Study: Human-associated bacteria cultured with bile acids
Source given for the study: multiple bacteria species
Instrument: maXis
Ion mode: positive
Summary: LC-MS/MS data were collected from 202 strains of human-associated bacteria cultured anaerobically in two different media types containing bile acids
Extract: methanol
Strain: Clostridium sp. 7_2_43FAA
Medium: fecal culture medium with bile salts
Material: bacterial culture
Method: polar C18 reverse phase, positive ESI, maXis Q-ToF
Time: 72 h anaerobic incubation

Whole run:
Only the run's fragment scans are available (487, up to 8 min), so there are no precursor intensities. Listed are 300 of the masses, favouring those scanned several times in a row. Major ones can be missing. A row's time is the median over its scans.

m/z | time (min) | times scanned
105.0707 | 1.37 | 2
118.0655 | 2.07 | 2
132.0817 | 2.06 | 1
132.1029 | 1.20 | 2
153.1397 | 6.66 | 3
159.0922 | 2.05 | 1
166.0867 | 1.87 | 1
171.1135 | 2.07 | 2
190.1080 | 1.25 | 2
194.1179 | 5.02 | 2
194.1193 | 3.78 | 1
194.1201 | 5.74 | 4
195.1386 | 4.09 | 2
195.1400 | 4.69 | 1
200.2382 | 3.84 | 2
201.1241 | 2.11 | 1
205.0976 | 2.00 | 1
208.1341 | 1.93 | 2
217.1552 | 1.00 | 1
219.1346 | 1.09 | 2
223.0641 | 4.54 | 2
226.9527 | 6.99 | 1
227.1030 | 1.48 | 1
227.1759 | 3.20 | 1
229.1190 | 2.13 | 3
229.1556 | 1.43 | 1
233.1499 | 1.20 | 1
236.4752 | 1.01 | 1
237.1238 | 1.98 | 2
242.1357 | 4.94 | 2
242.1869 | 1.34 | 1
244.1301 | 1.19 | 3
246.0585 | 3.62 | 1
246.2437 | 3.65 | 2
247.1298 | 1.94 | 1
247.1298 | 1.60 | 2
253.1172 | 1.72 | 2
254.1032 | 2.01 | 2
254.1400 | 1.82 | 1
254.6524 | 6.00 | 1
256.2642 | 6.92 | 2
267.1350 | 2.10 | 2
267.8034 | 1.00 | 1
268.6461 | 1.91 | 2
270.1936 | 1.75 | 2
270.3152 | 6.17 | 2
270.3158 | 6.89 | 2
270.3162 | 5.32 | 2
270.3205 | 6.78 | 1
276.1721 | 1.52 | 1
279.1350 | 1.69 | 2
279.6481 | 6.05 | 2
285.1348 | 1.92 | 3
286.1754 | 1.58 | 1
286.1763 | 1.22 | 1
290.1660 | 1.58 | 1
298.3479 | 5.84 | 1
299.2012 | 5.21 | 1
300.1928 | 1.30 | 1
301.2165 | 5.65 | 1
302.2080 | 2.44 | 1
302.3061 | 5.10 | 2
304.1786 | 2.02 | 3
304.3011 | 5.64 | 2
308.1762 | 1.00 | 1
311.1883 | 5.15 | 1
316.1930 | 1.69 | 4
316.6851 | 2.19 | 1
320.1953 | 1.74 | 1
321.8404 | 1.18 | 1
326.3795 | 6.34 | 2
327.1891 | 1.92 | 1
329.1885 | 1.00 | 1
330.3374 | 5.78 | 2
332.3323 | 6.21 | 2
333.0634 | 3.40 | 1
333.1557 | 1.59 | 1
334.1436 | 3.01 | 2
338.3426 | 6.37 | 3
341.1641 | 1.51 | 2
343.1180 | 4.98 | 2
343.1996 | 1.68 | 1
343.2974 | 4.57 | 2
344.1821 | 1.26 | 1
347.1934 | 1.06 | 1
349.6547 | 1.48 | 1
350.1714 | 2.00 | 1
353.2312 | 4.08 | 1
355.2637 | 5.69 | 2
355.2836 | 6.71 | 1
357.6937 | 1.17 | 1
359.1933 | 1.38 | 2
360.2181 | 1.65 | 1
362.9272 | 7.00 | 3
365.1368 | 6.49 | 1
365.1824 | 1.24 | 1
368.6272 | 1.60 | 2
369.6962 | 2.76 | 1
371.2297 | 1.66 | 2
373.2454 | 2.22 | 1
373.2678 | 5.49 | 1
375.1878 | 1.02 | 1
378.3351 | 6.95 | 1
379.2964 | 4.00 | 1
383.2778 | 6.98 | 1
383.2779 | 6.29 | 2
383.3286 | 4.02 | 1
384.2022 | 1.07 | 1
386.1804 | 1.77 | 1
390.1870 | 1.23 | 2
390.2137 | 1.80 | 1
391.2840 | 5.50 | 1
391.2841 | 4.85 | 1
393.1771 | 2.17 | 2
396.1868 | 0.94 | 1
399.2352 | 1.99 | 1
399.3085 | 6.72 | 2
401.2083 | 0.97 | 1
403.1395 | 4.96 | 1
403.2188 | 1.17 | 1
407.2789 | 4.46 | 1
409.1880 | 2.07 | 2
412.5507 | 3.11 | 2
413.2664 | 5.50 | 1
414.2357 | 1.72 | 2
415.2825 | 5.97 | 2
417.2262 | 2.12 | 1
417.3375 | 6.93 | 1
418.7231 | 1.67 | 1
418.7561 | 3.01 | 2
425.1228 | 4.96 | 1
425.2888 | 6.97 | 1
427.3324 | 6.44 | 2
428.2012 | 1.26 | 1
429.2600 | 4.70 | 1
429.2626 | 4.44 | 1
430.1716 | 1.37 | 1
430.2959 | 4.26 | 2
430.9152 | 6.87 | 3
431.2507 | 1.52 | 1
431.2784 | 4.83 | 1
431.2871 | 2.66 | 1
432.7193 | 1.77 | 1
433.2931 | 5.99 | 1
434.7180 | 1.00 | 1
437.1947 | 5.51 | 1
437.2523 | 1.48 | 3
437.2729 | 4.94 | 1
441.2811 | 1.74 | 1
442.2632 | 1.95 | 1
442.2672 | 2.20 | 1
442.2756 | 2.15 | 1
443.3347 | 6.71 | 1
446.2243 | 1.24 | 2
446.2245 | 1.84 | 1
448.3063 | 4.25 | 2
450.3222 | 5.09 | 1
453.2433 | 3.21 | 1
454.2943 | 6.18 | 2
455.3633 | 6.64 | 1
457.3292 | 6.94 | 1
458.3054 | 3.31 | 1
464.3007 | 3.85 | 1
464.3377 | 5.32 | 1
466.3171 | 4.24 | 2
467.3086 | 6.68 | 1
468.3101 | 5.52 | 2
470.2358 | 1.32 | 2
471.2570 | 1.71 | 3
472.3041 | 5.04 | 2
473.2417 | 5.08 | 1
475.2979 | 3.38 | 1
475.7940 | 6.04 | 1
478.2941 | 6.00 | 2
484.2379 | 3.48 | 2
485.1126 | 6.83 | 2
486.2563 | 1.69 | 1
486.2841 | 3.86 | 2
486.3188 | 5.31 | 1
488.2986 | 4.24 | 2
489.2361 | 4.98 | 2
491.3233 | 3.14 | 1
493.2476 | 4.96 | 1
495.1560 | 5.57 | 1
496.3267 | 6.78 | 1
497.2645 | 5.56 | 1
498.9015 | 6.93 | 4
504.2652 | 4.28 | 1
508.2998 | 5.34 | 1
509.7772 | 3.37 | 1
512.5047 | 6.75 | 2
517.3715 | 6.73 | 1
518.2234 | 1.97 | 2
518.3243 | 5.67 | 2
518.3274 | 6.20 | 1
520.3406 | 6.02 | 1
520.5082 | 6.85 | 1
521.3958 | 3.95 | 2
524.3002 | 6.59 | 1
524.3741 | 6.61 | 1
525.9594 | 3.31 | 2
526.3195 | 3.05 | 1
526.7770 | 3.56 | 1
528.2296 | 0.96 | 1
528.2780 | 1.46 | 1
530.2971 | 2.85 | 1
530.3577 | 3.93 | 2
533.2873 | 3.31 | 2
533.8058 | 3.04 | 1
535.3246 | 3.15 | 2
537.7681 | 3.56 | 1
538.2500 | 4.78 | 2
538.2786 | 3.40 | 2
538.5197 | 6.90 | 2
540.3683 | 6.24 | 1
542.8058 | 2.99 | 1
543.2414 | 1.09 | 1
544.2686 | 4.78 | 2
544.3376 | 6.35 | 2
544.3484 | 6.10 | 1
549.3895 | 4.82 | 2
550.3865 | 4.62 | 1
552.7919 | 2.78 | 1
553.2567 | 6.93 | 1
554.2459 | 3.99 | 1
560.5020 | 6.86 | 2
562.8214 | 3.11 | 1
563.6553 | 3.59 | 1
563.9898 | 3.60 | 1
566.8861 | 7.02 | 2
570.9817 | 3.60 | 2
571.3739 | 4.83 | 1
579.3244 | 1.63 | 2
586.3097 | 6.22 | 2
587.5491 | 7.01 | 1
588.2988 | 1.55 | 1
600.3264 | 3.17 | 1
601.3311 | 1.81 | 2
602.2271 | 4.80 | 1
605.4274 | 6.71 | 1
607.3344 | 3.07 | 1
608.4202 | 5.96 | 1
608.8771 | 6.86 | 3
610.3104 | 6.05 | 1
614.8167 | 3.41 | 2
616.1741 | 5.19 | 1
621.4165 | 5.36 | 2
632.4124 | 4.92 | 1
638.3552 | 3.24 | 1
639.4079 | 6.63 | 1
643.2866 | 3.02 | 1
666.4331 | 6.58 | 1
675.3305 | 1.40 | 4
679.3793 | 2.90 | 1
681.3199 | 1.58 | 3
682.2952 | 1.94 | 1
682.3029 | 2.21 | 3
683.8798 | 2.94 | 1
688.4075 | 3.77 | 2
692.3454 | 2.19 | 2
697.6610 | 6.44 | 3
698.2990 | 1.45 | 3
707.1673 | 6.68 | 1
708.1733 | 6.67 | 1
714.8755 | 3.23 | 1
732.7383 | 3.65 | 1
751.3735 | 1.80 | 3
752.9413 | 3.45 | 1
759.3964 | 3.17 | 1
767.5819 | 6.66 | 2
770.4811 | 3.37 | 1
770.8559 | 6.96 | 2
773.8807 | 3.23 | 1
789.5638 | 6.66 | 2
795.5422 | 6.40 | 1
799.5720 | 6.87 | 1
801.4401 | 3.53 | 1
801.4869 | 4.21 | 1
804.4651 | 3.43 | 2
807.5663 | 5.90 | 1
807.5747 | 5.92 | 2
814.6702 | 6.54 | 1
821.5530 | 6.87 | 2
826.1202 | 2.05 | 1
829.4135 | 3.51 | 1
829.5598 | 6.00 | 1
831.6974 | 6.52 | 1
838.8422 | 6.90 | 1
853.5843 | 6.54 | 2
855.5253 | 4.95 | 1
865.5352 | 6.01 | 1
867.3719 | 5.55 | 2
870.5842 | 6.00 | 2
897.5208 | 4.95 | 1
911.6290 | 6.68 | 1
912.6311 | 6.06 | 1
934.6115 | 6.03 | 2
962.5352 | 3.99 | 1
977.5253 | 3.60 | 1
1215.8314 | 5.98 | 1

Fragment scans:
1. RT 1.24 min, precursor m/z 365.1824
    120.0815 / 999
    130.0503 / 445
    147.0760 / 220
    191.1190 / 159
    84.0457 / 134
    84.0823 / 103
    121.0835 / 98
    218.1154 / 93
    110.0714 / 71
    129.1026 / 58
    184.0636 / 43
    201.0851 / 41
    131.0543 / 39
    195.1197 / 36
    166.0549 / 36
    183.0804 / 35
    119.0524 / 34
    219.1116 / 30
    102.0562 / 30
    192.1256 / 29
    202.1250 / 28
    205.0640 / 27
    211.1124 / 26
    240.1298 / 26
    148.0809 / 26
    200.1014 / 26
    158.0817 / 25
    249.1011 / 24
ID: Tentatively Ala-Phe-Gln, CC(N)C(=O)NC(Cc1ccccc1)C(=O)NC(CCC(N)=O)C(=O)O or a related isomer (C17H24N4O5, [M+H]+).
Peaks: 218.1154 C8H16N3O4+; 191.1190 C11H15N2O+; 147.0760 C5H11N2O3+; 130.0503 C5H8NO3+; 129.1026 C6H13N2O+; 120.0815 C8H10N+; 110.0714 C5H8N3+; 84.0457 C4H6NO+

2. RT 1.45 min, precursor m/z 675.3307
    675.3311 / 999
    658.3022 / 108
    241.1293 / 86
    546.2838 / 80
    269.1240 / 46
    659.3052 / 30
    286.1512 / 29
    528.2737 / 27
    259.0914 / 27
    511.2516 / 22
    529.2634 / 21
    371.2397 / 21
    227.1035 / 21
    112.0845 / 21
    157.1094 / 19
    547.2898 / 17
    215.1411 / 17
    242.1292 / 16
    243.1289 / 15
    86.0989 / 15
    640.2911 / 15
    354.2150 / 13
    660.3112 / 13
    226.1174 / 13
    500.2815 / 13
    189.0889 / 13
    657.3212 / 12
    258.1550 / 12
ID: Likely formula C27H46N8O12 ([M+H]+, ion C27H47N8O12+).
Peaks: 675.3311 C27H47N8O12+ precursor; 657.3212 C27H45N8O11+ (loss of H2O); 546.2838 C26H38N6O7+•; 529.2634 C22H37N6O9+; 528.2737 C26H36N6O6+•; 500.2815 C20H42N3O11+; 269.1240 C10H21O8+; 258.1550 C8H18N8O2+•; 242.1292 C14H16N3O+; 227.1035 C10H15N2O4+; 215.1411 C10H19N2O3+; 189.0889 C8H9N6+; 157.1094 C6H13N4O+
Possible structures for C27H46N8O12 [M+H]+ (probability): CC(C)CC(NC(=O)C(CCC(=O)O)NC(=O)C(N)CCCN=C(N)N)C(=O)NC(CCC(=O)O)C(=O)NC(CCC(=O)O)C(=O)O: 0.16; CCC(C)C(NC(=O)C(CCC(=O)O)NC(=O)C(N)CCCNC(=N)N)C(=O)NC(CCC(=O)O)C(=O)NC(CCC(=O)O)C(=O)O (in silico): 0.05; not listed: 0.79

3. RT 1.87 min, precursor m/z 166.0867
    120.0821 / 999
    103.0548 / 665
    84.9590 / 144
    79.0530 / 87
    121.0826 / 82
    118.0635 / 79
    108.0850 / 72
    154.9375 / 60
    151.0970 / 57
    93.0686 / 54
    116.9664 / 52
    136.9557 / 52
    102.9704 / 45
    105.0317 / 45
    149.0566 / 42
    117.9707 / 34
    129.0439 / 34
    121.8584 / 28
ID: Likely Phenylalanine, NC(Cc1ccccc1)C(=O)O (C9H11NO2, [M+H]+). A better scan would help confirm this.
Peaks: 120.0821 C8H10N+ phenylalanine immonium; 103.0548 C8H7+ (loss of CH5NO2)
Possible structures for C9H11NO2 [M+H]+ (probability): Phenylalanine, NC(Cc1ccccc1)C(=O)O: 0.82; not listed: 0.18

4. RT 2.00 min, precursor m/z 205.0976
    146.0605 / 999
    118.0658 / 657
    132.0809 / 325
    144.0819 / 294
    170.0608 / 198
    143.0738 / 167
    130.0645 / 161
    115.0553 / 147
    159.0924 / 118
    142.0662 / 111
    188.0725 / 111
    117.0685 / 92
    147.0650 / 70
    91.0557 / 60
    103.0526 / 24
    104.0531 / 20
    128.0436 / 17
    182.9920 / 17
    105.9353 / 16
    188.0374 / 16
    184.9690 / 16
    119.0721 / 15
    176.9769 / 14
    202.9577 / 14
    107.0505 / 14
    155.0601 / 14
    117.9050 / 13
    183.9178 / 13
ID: Level 2: Tryptophan | C11H12N2O2 | [M+H]+ | c1ccc2[nH]cc(CC(N)C(=O)O)c2c1.
Peaks: 170.0608 C11H8NO+ (loss of H2O + NH3); 159.0924 C10H11N2+ tryptophan immonium; 146.0605 C9H8NO+ (loss of C2H5NO); 144.0819 C10H10N+ (loss of CH3NO2); 143.0738 C10H9N+•; 142.0662 C10H8N+ (loss of CH5NO2); 132.0809 C9H10N+ from *Cc1c[nH]c2ccccc12; 118.0658 C8H8N+ from *c1c[nH]c2ccccc12; 115.0553 C9H7+ (loss of C2H6N2O2)

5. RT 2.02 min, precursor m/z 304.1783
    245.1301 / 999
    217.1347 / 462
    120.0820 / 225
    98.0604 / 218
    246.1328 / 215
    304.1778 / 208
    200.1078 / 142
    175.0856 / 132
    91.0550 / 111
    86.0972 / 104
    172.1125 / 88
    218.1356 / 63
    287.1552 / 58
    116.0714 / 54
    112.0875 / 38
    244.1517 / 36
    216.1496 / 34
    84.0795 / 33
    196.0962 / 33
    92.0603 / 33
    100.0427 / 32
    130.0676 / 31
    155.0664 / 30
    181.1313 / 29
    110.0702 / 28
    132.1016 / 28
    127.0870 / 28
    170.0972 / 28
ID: Likely N=C(N)NCCCC1NC(=O)C(Cc2ccccc2)NC1=O or a close isomer (C15H21N5O2, [M+H]+).
Peaks: 304.1778 C15H22N5O2+ precursor; 245.1301 C14H17N2O2+ (loss of CH5N3); 217.1347 C13H17N2O+ (loss of C2H5N3O); 200.1078 C13H14NO+; 175.0856 C8H9N5+•; 172.1125 C12H14N+; 120.0820 C8H10N+; 116.0714 C5H10NO2+; 98.0604 C5H8NO+; 91.0550 C7H7+; 86.0972 C5H12N+

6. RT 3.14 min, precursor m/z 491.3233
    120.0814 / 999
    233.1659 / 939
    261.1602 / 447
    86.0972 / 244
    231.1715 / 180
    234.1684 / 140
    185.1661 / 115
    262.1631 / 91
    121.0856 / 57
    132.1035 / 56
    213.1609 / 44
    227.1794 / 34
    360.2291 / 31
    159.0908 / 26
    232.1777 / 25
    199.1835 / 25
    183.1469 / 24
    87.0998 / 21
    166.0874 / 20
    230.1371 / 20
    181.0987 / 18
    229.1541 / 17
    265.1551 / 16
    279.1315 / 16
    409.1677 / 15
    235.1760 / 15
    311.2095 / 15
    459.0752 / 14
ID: Tentatively CCC(C)C(NC(=O)C(NC(=O)C(CC(C)C)NC(=O)C(N)Cc1ccccc1)C(C)C)C(=O)O or a related isomer (C26H42N4O5, [M+H]+).
Peaks: 261.1602 C15H21N2O2+; 233.1659 C14H21N2O+; 231.1715 C11H23N2O3+; 213.1609 C11H21N2O2+; 185.1661 C10H21N2O+; 120.0814 C8H10N+; 86.0972 C5H12N+
Possible structures for C26H42N4O5 [M+H]+ (probability): CCC(C)C(NC(=O)C(NC(=O)C(CC(C)C)NC(=O)C(N)Cc1ccccc1)C(C)C)C(=O)O: 0.13; not listed: 0.87

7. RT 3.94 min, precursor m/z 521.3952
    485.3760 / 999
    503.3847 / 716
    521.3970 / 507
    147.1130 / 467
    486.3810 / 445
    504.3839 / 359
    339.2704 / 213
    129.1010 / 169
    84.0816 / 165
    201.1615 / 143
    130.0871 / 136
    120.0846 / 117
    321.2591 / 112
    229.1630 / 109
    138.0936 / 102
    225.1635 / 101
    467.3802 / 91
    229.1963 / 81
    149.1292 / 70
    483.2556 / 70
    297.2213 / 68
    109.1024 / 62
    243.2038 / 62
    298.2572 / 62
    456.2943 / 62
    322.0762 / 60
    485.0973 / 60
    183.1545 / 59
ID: [M+H]+ of C30H52N2O5. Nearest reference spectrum Lys-DCA, CC(CCC(=O)NC(CCCCN)C(=O)O)C1CCC2C3CCC4CC(O)CCC4(C)C3CC(O)C12C; the fit is partial, so an isomer is as likely. Could also be Lys-CDCA (CC(CCC(=O)NC(CCCCN)C(=O)O)C1CCC2C3C(O)CC4CC(O)CCC4(C)C3CCC12C).
Peaks: 521.3970 C30H53N2O5+ precursor; 503.3847 C30H51N2O4+ (loss of H2O); 485.3760 C30H49N2O3+ (loss of 2 H2O); 229.1963 C17H25+; 225.1635 C17H21+; 201.1615 C10H21N2O2+; 149.1292 C6H17N2O2+; 147.1130 C6H15N2O2+; 130.0871 C6H12NO2+; 109.1024 C8H13+; 84.0816 C5H10N+

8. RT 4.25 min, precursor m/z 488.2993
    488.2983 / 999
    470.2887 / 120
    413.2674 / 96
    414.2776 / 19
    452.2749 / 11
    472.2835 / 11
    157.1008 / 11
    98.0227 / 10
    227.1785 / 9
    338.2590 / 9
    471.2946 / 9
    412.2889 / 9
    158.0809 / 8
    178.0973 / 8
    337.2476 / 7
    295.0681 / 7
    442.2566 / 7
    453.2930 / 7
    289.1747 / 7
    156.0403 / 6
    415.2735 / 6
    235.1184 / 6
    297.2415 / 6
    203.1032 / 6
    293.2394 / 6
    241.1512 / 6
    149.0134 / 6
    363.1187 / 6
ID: Likely glycocholic acid, CC(CCC(=O)NCC(=O)O)C1CCC2C3C(O)CC4CC(O)CCC4(C)C3CC(O)C12C or a close isomer (C26H43NO6, [M+Na]+). A better scan would help confirm this.
Peaks: 488.2983 C26H43NNaO6+ precursor; 470.2887 C26H41NNaO5+ (loss of H2O); 442.2566 C24H37NNaO5+ (loss of C2H6O); 413.2674 C24H38NaO4+ (loss of C2H5NO2); 297.2415 C16H34NaO3+; 235.1184 C10H19O6+; 158.0809 C7H12NO3+
Possible structures for C26H43NO6 [M+Na]+ (probability): glycocholic acid, CC(CCC(=O)NCC(=O)O)C1CCC2C3C(O)CC4CC(O)CCC4(C)C3CC(O)C12C: 0.07; CC(CCC(=O)NCC(=O)O)C1CCC2C3CC(O)C4CC(O)CCC4(C)C3CC(O)C12C: 0.04; CNC(=O)OC1CCC2(C)C(C1)CC(O)C1C2CC(O)C2(C)C(C(C)CCC(=O)O)CCC12: 0.04; glycohyocholic acid, CC(CCC(=O)NCC(=O)O)C1CCC2C3C(O)C(O)C4CC(O)CCC4(C)C3CCC12C: 0.04; not listed: 0.81

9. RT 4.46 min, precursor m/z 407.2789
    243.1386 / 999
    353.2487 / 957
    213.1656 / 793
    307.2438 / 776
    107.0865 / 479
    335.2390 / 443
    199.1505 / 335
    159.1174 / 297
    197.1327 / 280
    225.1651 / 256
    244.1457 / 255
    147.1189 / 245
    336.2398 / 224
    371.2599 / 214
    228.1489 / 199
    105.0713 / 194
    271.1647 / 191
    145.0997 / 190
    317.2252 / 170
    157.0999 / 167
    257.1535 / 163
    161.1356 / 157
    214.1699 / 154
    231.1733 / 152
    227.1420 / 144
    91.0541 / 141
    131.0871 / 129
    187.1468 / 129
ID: Likely 3-alpha-7-beta-12-keto, CC(CCC(=O)O)C1CCC2C3C(O)CC4CC(O)CCC4(C)C3CC(=O)C12C (C24H38O5, [M+H]+).
Peaks: 371.2599 C24H35O3+ (loss of 2 H2O); 353.2487 C24H33O2+ (loss of 3 H2O); 335.2390 C24H31O+; 307.2438 C23H31+; 244.1457 C16H20O2+•; 213.1656 C16H21+; 197.1327 C15H17+; 159.1174 C12H15+; 107.0865 C8H11+; 105.0713 C8H9+; 91.0541 C7H7+
Possible structures for C24H38O5 [M+H]+ (probability): 3-alpha-7-beta-12-keto, CC(CCC(=O)O)C1CCC2C3C(O)CC4CC(O)CCC4(C)C3CC(=O)C12C: 0.77; CC(CCC(=O)O)C1CC(=O)C2C3CCC4CC(O)CCC4(C)C3CC(O)C12C: 0.03; not listed: 0.20

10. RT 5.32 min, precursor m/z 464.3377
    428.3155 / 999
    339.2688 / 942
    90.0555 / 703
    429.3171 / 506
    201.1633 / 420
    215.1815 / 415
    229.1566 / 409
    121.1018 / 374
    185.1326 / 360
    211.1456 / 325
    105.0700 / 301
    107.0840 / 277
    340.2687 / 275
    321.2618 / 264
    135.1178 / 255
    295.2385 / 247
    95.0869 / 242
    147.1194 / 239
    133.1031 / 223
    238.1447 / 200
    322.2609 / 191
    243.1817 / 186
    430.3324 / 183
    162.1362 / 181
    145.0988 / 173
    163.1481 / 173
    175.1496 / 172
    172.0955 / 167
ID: Likely Ala-DCA, CC(NC(=O)CCC(C)C1CCC2C3CCC4CC(O)CCC4(C)C3CC(O)C12C)C(=O)O or a close isomer (C27H45NO5, [M+H]+). Likely class: Steroids and steroid derivatives.
Peaks: 428.3155 C27H42NO3+ (loss of 2 H2O); 339.2688 C24H35O+; 322.2609 C16H36NO5+; 238.1447 C13H20NO3+; 215.1815 C16H23+; 185.1326 C14H17+; 175.1496 C13H19+; 163.1481 C12H19+; 135.1178 C10H15+; 121.1018 C9H13+; 105.0700 C8H9+; 90.0555 C3H8NO2+

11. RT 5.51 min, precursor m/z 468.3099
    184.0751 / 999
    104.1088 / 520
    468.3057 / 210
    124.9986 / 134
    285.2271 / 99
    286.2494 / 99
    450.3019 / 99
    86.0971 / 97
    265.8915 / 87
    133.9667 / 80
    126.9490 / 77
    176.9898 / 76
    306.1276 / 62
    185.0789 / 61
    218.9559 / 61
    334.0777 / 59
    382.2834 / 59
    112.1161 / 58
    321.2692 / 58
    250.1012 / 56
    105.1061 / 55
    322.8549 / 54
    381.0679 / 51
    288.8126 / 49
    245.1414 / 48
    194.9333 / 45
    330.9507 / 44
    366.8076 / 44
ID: Level 3: LPC 14:0 | C22H46NO7P | [M+H]+. Branching and the place of the chain on the backbone are not determined.
Peaks: 468.3057 C22H47NO7P+ precursor; 450.3019 C22H45NO6P+ (loss of H2O); 184.0751 C5H15NO4P+; 86.0971 C5H12N+

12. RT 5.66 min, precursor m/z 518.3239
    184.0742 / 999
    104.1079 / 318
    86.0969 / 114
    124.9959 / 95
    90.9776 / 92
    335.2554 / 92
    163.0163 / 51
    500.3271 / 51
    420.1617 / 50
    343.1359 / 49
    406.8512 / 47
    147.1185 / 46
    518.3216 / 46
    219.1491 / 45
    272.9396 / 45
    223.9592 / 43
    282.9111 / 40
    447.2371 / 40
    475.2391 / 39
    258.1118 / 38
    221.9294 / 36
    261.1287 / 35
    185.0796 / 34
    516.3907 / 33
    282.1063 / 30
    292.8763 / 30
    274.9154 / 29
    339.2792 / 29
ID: lysophosphatidylcholine; LPC 18:3; C26H48NO7P; [M+H]+. Double-bond position and branching are not determined.
Peaks: 518.3216 C26H49NO7P+ precursor; 184.0742 C5H15NO4P+; 163.0163 C5H8O4P+; 104.1079 C5H14NO+; 86.0969 C5H12N+

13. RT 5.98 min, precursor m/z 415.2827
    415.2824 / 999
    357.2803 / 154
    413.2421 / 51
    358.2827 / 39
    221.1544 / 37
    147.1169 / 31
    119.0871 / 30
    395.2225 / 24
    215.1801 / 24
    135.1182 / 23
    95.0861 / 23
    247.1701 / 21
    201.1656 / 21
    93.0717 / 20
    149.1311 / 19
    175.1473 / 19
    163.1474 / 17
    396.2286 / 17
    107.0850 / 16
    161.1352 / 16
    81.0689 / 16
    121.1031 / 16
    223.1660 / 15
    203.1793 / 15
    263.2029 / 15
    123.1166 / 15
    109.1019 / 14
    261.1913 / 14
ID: ChenoDeoxyCholic acid, CC(CCC(=O)O)C1CCC2C3C(O)CC4CC(O)CCC4(C)C3CCC12C or a close isomer (C24H40O4, [M+Na]+). Likely class: Steroids and steroid derivatives.
Peaks: 415.2824 C24H40NaO4+ precursor; 357.2803 C24H37O2+; 263.2029 C17H27O2+; 247.1701 C16H23O2+; 221.1544 C14H21O2+; 215.1801 C16H23+; 203.1793 C15H23+; 201.1656 C15H21+; 147.1169 C11H15+; 135.1182 C10H15+; 123.1166 C9H15+; 109.1019 C8H13+; 107.0850 C8H11+; 95.0861 C7H11+

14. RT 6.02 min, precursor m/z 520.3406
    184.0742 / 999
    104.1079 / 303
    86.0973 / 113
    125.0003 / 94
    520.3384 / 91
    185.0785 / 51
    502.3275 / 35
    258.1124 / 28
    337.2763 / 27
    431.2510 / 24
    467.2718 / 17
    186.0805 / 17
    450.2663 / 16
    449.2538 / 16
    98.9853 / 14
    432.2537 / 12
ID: lysophosphatidylcholine; LPC 18:2; C26H50NO7P; [M+H]+.
Peaks: 520.3384 C26H51NO7P+ precursor; 184.0742 C5H15NO4P+; 125.0003 C2H6O4P+; 104.1079 C5H14NO+; 86.0973 C5H12N+

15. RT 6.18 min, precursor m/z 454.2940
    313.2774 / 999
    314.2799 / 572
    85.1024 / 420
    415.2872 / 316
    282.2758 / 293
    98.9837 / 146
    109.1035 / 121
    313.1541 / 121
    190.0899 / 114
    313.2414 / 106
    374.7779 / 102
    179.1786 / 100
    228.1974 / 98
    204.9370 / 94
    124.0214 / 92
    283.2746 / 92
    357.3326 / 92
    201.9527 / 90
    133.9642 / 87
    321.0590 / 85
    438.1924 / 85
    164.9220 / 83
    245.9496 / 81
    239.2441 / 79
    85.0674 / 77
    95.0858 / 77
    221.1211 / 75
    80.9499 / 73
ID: lysophosphatidylethanolamine; LPE 16:0; C21H44NO7P; [M+H]+. Branching and the place of the chain on the backbone are not determined.
Peaks: 228.1974 C13H26NO2+; 133.9642 C2HNO4P+; 98.9837 H4O4P+; 95.0858 C7H11+; 85.1024 C6H13+

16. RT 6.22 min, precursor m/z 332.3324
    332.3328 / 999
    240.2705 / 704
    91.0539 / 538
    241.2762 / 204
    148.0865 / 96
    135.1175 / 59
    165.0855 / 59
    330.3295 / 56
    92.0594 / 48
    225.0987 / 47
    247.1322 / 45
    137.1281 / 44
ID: Benzyl-dimethyl-tetradecylammonium, CCCCCCCCCCCCCC[N+](C)(C)Cc1ccccc1 or a close isomer (C23H42N, [M]+).
Peaks: 240.2705 C16H34N+ (loss of C7H8); 135.1175 C10H15+; 91.0539 C7H7+

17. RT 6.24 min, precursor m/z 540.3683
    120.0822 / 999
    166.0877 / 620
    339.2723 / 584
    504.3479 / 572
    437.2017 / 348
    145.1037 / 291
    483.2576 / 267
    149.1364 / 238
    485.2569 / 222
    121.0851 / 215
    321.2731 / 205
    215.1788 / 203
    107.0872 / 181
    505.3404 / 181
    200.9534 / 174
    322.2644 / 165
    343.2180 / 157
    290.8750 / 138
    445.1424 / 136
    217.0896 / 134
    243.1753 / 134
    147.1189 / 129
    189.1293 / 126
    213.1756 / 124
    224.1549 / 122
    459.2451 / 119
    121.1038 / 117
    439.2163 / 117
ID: Likely Phe-DCA, CC(CCC(=O)NC(Cc1ccccc1)C(=O)O)C1CCC2C3CCC4CC(O)CCC4(C)C3CC(O)C12C or a close isomer (C33H49NO5, [M+H]+). Some main peaks are unassigned, so the spectrum may be mixed.

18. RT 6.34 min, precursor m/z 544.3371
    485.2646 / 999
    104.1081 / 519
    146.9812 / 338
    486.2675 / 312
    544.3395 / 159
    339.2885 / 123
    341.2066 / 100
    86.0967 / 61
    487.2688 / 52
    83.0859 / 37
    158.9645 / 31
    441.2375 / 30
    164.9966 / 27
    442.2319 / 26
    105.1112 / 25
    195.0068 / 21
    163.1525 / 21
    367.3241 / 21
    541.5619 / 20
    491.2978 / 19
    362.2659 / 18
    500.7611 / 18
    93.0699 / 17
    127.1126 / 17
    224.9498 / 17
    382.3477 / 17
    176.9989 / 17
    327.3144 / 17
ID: Level 3: C26H52NO7P | [M+Na]+ | LPC 18:1 or isomer. Double-bond position and branching are not determined.
Peaks: 544.3395 C26H52NNaO7P+ precursor; 485.2646 C23H43NaO7P+ (loss of C3H9N); 441.2375 C21H39NaO6P+; 339.2885 C19H40NaO3+; 104.1081 C5H14NO+; 86.0967 C5H12N+; 83.0859 C6H11+

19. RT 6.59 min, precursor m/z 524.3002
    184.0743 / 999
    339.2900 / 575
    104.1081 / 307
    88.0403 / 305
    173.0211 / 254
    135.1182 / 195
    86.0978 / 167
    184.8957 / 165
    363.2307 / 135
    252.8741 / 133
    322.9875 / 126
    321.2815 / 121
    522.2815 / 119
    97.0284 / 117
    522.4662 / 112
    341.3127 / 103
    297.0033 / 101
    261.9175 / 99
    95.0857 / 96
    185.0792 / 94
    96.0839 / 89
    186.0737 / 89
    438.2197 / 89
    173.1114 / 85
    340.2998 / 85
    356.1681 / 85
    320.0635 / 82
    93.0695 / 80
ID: A weak lead: LPS 18:1, C24H46NO9P, [M+H]+.
Peaks: 363.2307 C18H36O5P+; 339.2900 C21H39O3+; 321.2815 C21H37O2+; 184.0743 C5H15NO4P+; 173.0211 C3H10O6P+; 135.1182 C10H15+; 104.1081 C5H14NO+; 97.0284 C5H5O2+; 95.0857 C7H11+; 93.0695 C7H9+; 88.0403 C3H6NO2+

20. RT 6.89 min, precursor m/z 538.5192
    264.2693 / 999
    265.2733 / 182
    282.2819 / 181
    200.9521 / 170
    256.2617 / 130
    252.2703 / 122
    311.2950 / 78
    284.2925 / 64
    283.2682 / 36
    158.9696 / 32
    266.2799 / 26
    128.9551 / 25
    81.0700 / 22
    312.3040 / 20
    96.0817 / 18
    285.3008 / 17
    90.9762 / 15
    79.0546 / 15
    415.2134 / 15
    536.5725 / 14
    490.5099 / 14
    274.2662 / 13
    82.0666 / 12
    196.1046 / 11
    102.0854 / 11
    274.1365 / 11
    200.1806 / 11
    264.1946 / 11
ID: Cer 18:1;O2/16:0, C34H67NO3, [M+H]+; ceramide by its class-specific fragments. Double-bond positions are not determined.
Peaks: 311.2950 C20H39O2+; 282.2819 C18H36NO+; 264.2693 C18H34N+; 252.2703 C17H34N+

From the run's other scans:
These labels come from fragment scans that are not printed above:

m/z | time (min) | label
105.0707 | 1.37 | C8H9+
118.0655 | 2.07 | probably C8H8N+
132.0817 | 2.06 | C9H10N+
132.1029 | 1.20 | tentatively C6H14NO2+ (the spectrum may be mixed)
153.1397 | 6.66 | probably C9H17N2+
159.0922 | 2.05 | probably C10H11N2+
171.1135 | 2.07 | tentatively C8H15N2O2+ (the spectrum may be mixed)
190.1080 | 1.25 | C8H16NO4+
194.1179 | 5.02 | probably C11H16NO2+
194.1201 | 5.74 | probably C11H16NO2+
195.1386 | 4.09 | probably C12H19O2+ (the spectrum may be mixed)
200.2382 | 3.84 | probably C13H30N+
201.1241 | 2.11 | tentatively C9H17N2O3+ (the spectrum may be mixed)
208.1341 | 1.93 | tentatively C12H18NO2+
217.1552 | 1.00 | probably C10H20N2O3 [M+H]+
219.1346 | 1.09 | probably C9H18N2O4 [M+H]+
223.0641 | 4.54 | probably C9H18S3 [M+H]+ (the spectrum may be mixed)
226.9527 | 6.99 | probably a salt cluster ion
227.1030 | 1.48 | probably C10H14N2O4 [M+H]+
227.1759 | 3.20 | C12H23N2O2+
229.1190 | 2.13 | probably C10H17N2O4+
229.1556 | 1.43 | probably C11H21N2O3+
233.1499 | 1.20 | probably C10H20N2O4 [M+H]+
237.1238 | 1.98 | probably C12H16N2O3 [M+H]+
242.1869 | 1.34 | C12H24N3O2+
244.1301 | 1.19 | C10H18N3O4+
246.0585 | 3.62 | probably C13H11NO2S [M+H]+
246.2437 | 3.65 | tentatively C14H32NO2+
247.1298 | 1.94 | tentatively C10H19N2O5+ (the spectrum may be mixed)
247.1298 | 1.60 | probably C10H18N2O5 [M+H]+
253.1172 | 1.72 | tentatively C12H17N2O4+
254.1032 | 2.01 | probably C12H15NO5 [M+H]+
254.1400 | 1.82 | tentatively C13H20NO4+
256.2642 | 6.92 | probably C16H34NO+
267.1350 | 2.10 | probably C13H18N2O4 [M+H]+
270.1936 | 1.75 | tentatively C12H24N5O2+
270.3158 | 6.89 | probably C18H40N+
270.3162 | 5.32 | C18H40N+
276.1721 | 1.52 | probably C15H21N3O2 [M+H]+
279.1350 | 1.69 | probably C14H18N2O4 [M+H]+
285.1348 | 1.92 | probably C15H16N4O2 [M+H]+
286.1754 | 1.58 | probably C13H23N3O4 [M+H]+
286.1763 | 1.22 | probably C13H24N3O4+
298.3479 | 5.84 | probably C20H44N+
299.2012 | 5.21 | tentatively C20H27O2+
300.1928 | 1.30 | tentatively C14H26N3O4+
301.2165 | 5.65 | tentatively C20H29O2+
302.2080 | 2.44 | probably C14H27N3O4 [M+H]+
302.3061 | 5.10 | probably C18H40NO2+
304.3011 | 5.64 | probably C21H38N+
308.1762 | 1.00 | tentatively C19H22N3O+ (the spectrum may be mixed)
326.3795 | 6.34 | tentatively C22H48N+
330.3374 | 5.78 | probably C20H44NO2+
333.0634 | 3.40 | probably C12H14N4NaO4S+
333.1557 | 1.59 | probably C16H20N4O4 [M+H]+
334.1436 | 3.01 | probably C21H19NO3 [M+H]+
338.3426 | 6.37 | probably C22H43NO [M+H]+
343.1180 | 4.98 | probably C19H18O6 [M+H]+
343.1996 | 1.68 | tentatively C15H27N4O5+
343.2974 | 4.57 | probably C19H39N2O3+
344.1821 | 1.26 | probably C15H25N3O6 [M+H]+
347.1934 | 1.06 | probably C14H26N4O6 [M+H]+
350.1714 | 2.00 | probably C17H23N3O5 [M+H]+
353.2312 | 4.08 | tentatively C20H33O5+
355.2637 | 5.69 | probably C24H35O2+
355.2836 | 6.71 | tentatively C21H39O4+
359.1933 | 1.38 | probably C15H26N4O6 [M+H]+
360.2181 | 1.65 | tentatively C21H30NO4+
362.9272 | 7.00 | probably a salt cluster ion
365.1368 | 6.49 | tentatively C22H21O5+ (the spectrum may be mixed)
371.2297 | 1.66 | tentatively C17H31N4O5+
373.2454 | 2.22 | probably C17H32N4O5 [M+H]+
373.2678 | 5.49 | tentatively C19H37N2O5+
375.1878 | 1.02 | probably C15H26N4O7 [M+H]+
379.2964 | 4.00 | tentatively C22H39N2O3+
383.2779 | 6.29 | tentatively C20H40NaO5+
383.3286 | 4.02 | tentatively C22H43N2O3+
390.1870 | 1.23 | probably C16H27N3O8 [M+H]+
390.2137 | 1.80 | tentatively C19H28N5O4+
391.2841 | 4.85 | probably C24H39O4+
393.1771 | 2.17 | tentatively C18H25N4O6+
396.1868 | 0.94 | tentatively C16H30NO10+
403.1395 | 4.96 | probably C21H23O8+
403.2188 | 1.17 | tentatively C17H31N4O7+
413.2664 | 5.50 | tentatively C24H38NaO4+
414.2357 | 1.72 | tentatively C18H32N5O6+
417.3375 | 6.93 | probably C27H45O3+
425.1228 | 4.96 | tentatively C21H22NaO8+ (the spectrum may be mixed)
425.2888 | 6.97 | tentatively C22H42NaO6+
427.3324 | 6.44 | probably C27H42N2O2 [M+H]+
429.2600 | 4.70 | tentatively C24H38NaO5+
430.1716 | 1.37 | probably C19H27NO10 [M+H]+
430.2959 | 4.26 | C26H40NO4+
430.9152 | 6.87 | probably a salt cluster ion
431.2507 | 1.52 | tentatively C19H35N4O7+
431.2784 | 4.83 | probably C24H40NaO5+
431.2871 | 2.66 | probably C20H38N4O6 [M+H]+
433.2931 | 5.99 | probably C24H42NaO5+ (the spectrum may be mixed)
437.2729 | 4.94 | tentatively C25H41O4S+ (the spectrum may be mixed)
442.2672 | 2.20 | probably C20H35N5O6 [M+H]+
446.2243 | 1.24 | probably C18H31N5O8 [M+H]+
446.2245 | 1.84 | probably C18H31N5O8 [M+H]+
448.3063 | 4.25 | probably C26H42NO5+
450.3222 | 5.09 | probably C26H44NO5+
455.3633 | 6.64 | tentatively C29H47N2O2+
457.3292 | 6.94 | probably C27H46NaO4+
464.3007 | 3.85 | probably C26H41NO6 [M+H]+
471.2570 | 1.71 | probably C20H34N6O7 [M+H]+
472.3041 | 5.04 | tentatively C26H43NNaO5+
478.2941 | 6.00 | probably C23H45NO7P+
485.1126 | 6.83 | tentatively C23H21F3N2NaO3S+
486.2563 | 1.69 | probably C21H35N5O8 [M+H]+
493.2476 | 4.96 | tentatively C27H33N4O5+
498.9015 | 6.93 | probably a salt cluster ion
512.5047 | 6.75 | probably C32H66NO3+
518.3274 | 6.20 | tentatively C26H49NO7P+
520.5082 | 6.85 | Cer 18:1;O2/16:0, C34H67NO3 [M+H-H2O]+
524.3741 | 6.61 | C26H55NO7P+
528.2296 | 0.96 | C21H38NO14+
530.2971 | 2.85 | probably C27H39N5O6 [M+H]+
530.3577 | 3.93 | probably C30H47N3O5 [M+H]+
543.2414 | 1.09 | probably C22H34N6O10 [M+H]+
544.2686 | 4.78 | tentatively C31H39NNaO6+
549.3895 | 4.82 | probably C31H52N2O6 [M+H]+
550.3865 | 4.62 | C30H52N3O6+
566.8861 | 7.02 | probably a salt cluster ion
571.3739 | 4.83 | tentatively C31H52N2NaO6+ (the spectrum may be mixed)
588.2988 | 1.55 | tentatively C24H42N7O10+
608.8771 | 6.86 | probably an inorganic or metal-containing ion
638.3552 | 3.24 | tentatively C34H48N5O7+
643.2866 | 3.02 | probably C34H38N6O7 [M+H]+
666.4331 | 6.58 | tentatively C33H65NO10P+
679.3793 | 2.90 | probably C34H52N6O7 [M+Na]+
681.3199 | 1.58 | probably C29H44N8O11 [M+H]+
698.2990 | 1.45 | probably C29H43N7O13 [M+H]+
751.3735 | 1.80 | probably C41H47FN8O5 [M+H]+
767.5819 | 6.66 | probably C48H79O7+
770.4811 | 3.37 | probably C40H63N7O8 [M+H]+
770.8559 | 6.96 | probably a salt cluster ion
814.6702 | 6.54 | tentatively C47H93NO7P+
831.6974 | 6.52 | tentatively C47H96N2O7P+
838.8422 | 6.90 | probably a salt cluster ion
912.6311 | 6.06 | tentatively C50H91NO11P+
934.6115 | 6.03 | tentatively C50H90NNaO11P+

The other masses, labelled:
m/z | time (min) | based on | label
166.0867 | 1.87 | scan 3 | likely Phenylalanine, C9H11NO2 [M+H]+
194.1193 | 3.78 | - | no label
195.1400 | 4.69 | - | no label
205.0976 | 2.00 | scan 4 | putatively Tryptophan, C11H12N2O2 [M+H]+
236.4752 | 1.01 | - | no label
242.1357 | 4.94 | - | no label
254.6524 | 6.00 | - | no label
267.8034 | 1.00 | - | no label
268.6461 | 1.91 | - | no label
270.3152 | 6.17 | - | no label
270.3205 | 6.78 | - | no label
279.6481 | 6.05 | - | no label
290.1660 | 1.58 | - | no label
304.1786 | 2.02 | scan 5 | likely N=C(N)NCCCC1NC(=O)C(Cc2ccccc2)NC1=O or an isomer, C15H21N5O2 [M+H]+
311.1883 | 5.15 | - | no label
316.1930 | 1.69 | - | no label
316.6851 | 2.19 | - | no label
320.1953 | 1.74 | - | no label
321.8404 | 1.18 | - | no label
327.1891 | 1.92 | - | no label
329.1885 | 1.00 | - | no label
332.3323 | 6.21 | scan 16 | Benzyl-dimethyl-tetradecylammonium or an isomer, C23H42N [M]+, usually a lab contaminant
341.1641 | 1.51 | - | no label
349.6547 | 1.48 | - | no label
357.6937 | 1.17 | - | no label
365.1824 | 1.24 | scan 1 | tentatively Ala-Phe-Gln or an isomer, C17H24N4O5 [M+H]+
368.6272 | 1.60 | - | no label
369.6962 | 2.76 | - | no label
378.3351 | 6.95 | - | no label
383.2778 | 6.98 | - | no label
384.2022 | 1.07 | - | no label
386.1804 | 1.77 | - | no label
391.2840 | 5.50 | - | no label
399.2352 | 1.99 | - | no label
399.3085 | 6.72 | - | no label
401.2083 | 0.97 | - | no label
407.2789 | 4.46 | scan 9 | likely 3-alpha-7-beta-12-keto, C24H38O5 [M+H]+
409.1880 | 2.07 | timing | probably [2M+H]+ of the molecule that gives 205.0976 (putatively Tryptophan)
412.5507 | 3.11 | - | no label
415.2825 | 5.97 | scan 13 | ChenoDeoxyCholic acid or an isomer, C24H40O4 [M+Na]+
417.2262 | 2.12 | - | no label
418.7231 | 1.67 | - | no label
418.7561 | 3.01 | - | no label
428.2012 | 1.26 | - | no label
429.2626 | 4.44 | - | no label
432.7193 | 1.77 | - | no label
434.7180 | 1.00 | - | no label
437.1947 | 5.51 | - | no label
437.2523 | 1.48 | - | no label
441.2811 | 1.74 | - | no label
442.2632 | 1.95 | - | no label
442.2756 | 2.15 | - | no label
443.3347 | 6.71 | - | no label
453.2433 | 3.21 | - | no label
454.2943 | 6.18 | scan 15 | LPE 16:0, C21H44NO7P [M+H]+
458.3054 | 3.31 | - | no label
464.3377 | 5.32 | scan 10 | likely Ala-DCA or an isomer, C27H45NO5 [M+H]+
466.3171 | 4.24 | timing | probably [M+H]+ of the molecule that gives 488.2986 (likely glycocholic acid or an isomer)
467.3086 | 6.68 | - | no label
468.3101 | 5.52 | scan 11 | LPC 14:0, C22H46NO7P [M+H]+
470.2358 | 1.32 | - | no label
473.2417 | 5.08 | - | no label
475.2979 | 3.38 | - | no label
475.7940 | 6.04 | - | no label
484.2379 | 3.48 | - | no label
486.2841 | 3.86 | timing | probably [M+Na]+ of the molecule that gives 464.3007 (C26H41NO6)
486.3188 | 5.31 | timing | probably [M+Na]+ of the molecule that gives 464.3377 (likely Ala-DCA or an isomer)
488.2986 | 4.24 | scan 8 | likely glycocholic acid or an isomer, C26H43NO6 [M+Na]+
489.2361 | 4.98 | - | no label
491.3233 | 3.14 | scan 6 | tentatively CCC(C)C(NC(=O)C(NC(=O)C(CC(C)C)NC(=O)C(N)Cc1ccccc1)C(C)C)C(=O)O or an isomer, C26H42N4O5 [M+H]+
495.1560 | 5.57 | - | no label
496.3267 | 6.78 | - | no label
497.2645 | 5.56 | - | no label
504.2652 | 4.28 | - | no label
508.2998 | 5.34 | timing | probably [M+2Na-H]+ of the molecule that gives 464.3377 (likely Ala-DCA or an isomer)
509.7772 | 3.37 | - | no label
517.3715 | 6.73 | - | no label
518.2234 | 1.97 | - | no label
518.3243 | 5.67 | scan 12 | LPC 18:3, C26H48NO7P [M+H]+
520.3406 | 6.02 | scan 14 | LPC 18:2, C26H50NO7P [M+H]+
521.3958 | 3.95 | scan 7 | tentatively Lys-DCA or an isomer, C30H52N2O5 [M+H]+
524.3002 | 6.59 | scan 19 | tentatively LPS 18:1, C24H46NO9P [M+H]+
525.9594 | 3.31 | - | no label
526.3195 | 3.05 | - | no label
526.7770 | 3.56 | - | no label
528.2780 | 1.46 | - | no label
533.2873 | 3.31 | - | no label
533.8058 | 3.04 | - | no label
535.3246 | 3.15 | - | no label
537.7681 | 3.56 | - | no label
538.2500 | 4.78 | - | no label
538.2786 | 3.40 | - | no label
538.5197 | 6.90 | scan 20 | Cer 18:1;O2/16:0, C34H67NO3 [M+H]+
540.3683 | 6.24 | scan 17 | likely Phe-DCA or an isomer, C33H49NO5 [M+H]+ (the spectrum may be mixed)
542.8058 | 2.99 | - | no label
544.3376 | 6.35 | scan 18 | tentatively LPC 18:1 or an isomer, C26H52NO7P [M+Na]+
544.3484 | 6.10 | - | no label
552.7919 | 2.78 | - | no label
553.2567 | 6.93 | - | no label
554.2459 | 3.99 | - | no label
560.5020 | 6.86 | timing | probably [M+Na]+ of the molecule that gives 538.5197 (Cer 18:1;O2/16:0)
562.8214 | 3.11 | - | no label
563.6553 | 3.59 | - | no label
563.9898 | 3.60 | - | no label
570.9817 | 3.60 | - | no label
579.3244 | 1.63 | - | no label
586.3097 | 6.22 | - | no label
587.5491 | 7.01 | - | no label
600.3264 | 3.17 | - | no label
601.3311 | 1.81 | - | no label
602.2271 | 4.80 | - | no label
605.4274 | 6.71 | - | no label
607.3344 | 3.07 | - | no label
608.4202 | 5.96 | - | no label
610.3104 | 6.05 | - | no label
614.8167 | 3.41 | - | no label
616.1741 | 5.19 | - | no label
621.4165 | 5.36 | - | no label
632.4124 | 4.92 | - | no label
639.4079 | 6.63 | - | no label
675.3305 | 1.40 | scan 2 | probably C27H46N8O12 [M+H]+
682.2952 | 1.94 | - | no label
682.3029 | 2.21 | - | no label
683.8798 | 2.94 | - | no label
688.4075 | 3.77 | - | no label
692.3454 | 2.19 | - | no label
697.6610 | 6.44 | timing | probably [2M+Na]+ of the molecule that gives 338.3426 (C22H43NO)
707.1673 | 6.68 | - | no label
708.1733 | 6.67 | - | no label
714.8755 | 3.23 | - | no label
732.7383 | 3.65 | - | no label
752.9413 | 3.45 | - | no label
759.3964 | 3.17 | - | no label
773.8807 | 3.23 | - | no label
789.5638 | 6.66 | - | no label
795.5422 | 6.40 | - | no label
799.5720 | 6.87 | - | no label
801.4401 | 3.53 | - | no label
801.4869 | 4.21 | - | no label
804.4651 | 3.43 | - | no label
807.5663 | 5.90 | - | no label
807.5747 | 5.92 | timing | probably [2M+Na]+ of the molecule that gives 415.2825 (ChenoDeoxyCholic acid or an isomer)
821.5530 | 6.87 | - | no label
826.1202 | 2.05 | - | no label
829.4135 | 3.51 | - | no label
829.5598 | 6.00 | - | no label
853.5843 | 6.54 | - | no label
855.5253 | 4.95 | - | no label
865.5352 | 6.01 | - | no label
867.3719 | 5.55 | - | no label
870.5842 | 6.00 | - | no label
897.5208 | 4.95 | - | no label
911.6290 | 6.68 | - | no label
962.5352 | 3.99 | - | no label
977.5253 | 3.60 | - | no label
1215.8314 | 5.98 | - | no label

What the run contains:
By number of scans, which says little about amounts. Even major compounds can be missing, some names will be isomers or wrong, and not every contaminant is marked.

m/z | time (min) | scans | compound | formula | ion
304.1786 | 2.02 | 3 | likely N=C(N)NCCCC1NC(=O)C(Cc2ccccc2)NC1=O or an isomer | C15H21N5O2 | [M+H]+
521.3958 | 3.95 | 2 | tentatively Lys-DCA or an isomer | C30H52N2O5 | [M+H]+
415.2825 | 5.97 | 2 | ChenoDeoxyCholic acid or an isomer | C24H40O4 | [M+Na]+
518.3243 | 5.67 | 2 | LPC 18:3 | C26H48NO7P | [M+H]+
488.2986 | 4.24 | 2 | likely glycocholic acid or an isomer | C26H43NO6 | [M+Na]+
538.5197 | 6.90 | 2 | Cer 18:1;O2/16:0 | C34H67NO3 | [M+H]+
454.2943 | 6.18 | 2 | LPE 16:0 | C21H44NO7P | [M+H]+
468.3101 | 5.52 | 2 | LPC 14:0 | C22H46NO7P | [M+H]+
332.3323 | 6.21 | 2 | Benzyl-dimethyl-tetradecylammonium or an isomer, usually a lab contaminant | C23H42N | [M]+
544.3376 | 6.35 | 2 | tentatively LPC 18:1 or an isomer | C26H52NO7P | [M+Na]+
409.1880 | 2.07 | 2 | putatively Tryptophan | C11H12N2O2 | probably [2M+H]+
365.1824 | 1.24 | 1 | tentatively Ala-Phe-Gln or an isomer | C17H24N4O5 | [M+H]+
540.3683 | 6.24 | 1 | likely Phe-DCA or an isomer (the spectrum may be mixed) | C33H49NO5 | [M+H]+
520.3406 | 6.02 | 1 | LPC 18:2 | C26H50NO7P | [M+H]+
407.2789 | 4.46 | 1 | likely 3-alpha-7-beta-12-keto | C24H38O5 | [M+H]+
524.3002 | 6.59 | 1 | tentatively LPS 18:1 | C24H46NO9P | [M+H]+
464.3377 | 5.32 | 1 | likely Ala-DCA or an isomer | C27H45NO5 | [M+H]+
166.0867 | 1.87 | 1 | likely Phenylalanine | C9H11NO2 | [M+H]+
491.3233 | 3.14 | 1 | tentatively CCC(C)C(NC(=O)C(NC(=O)C(CC(C)C)NC(=O)C(N)Cc1ccccc1)C(C)C)C(=O)O or an isomer | C26H42N4O5 | [M+H]+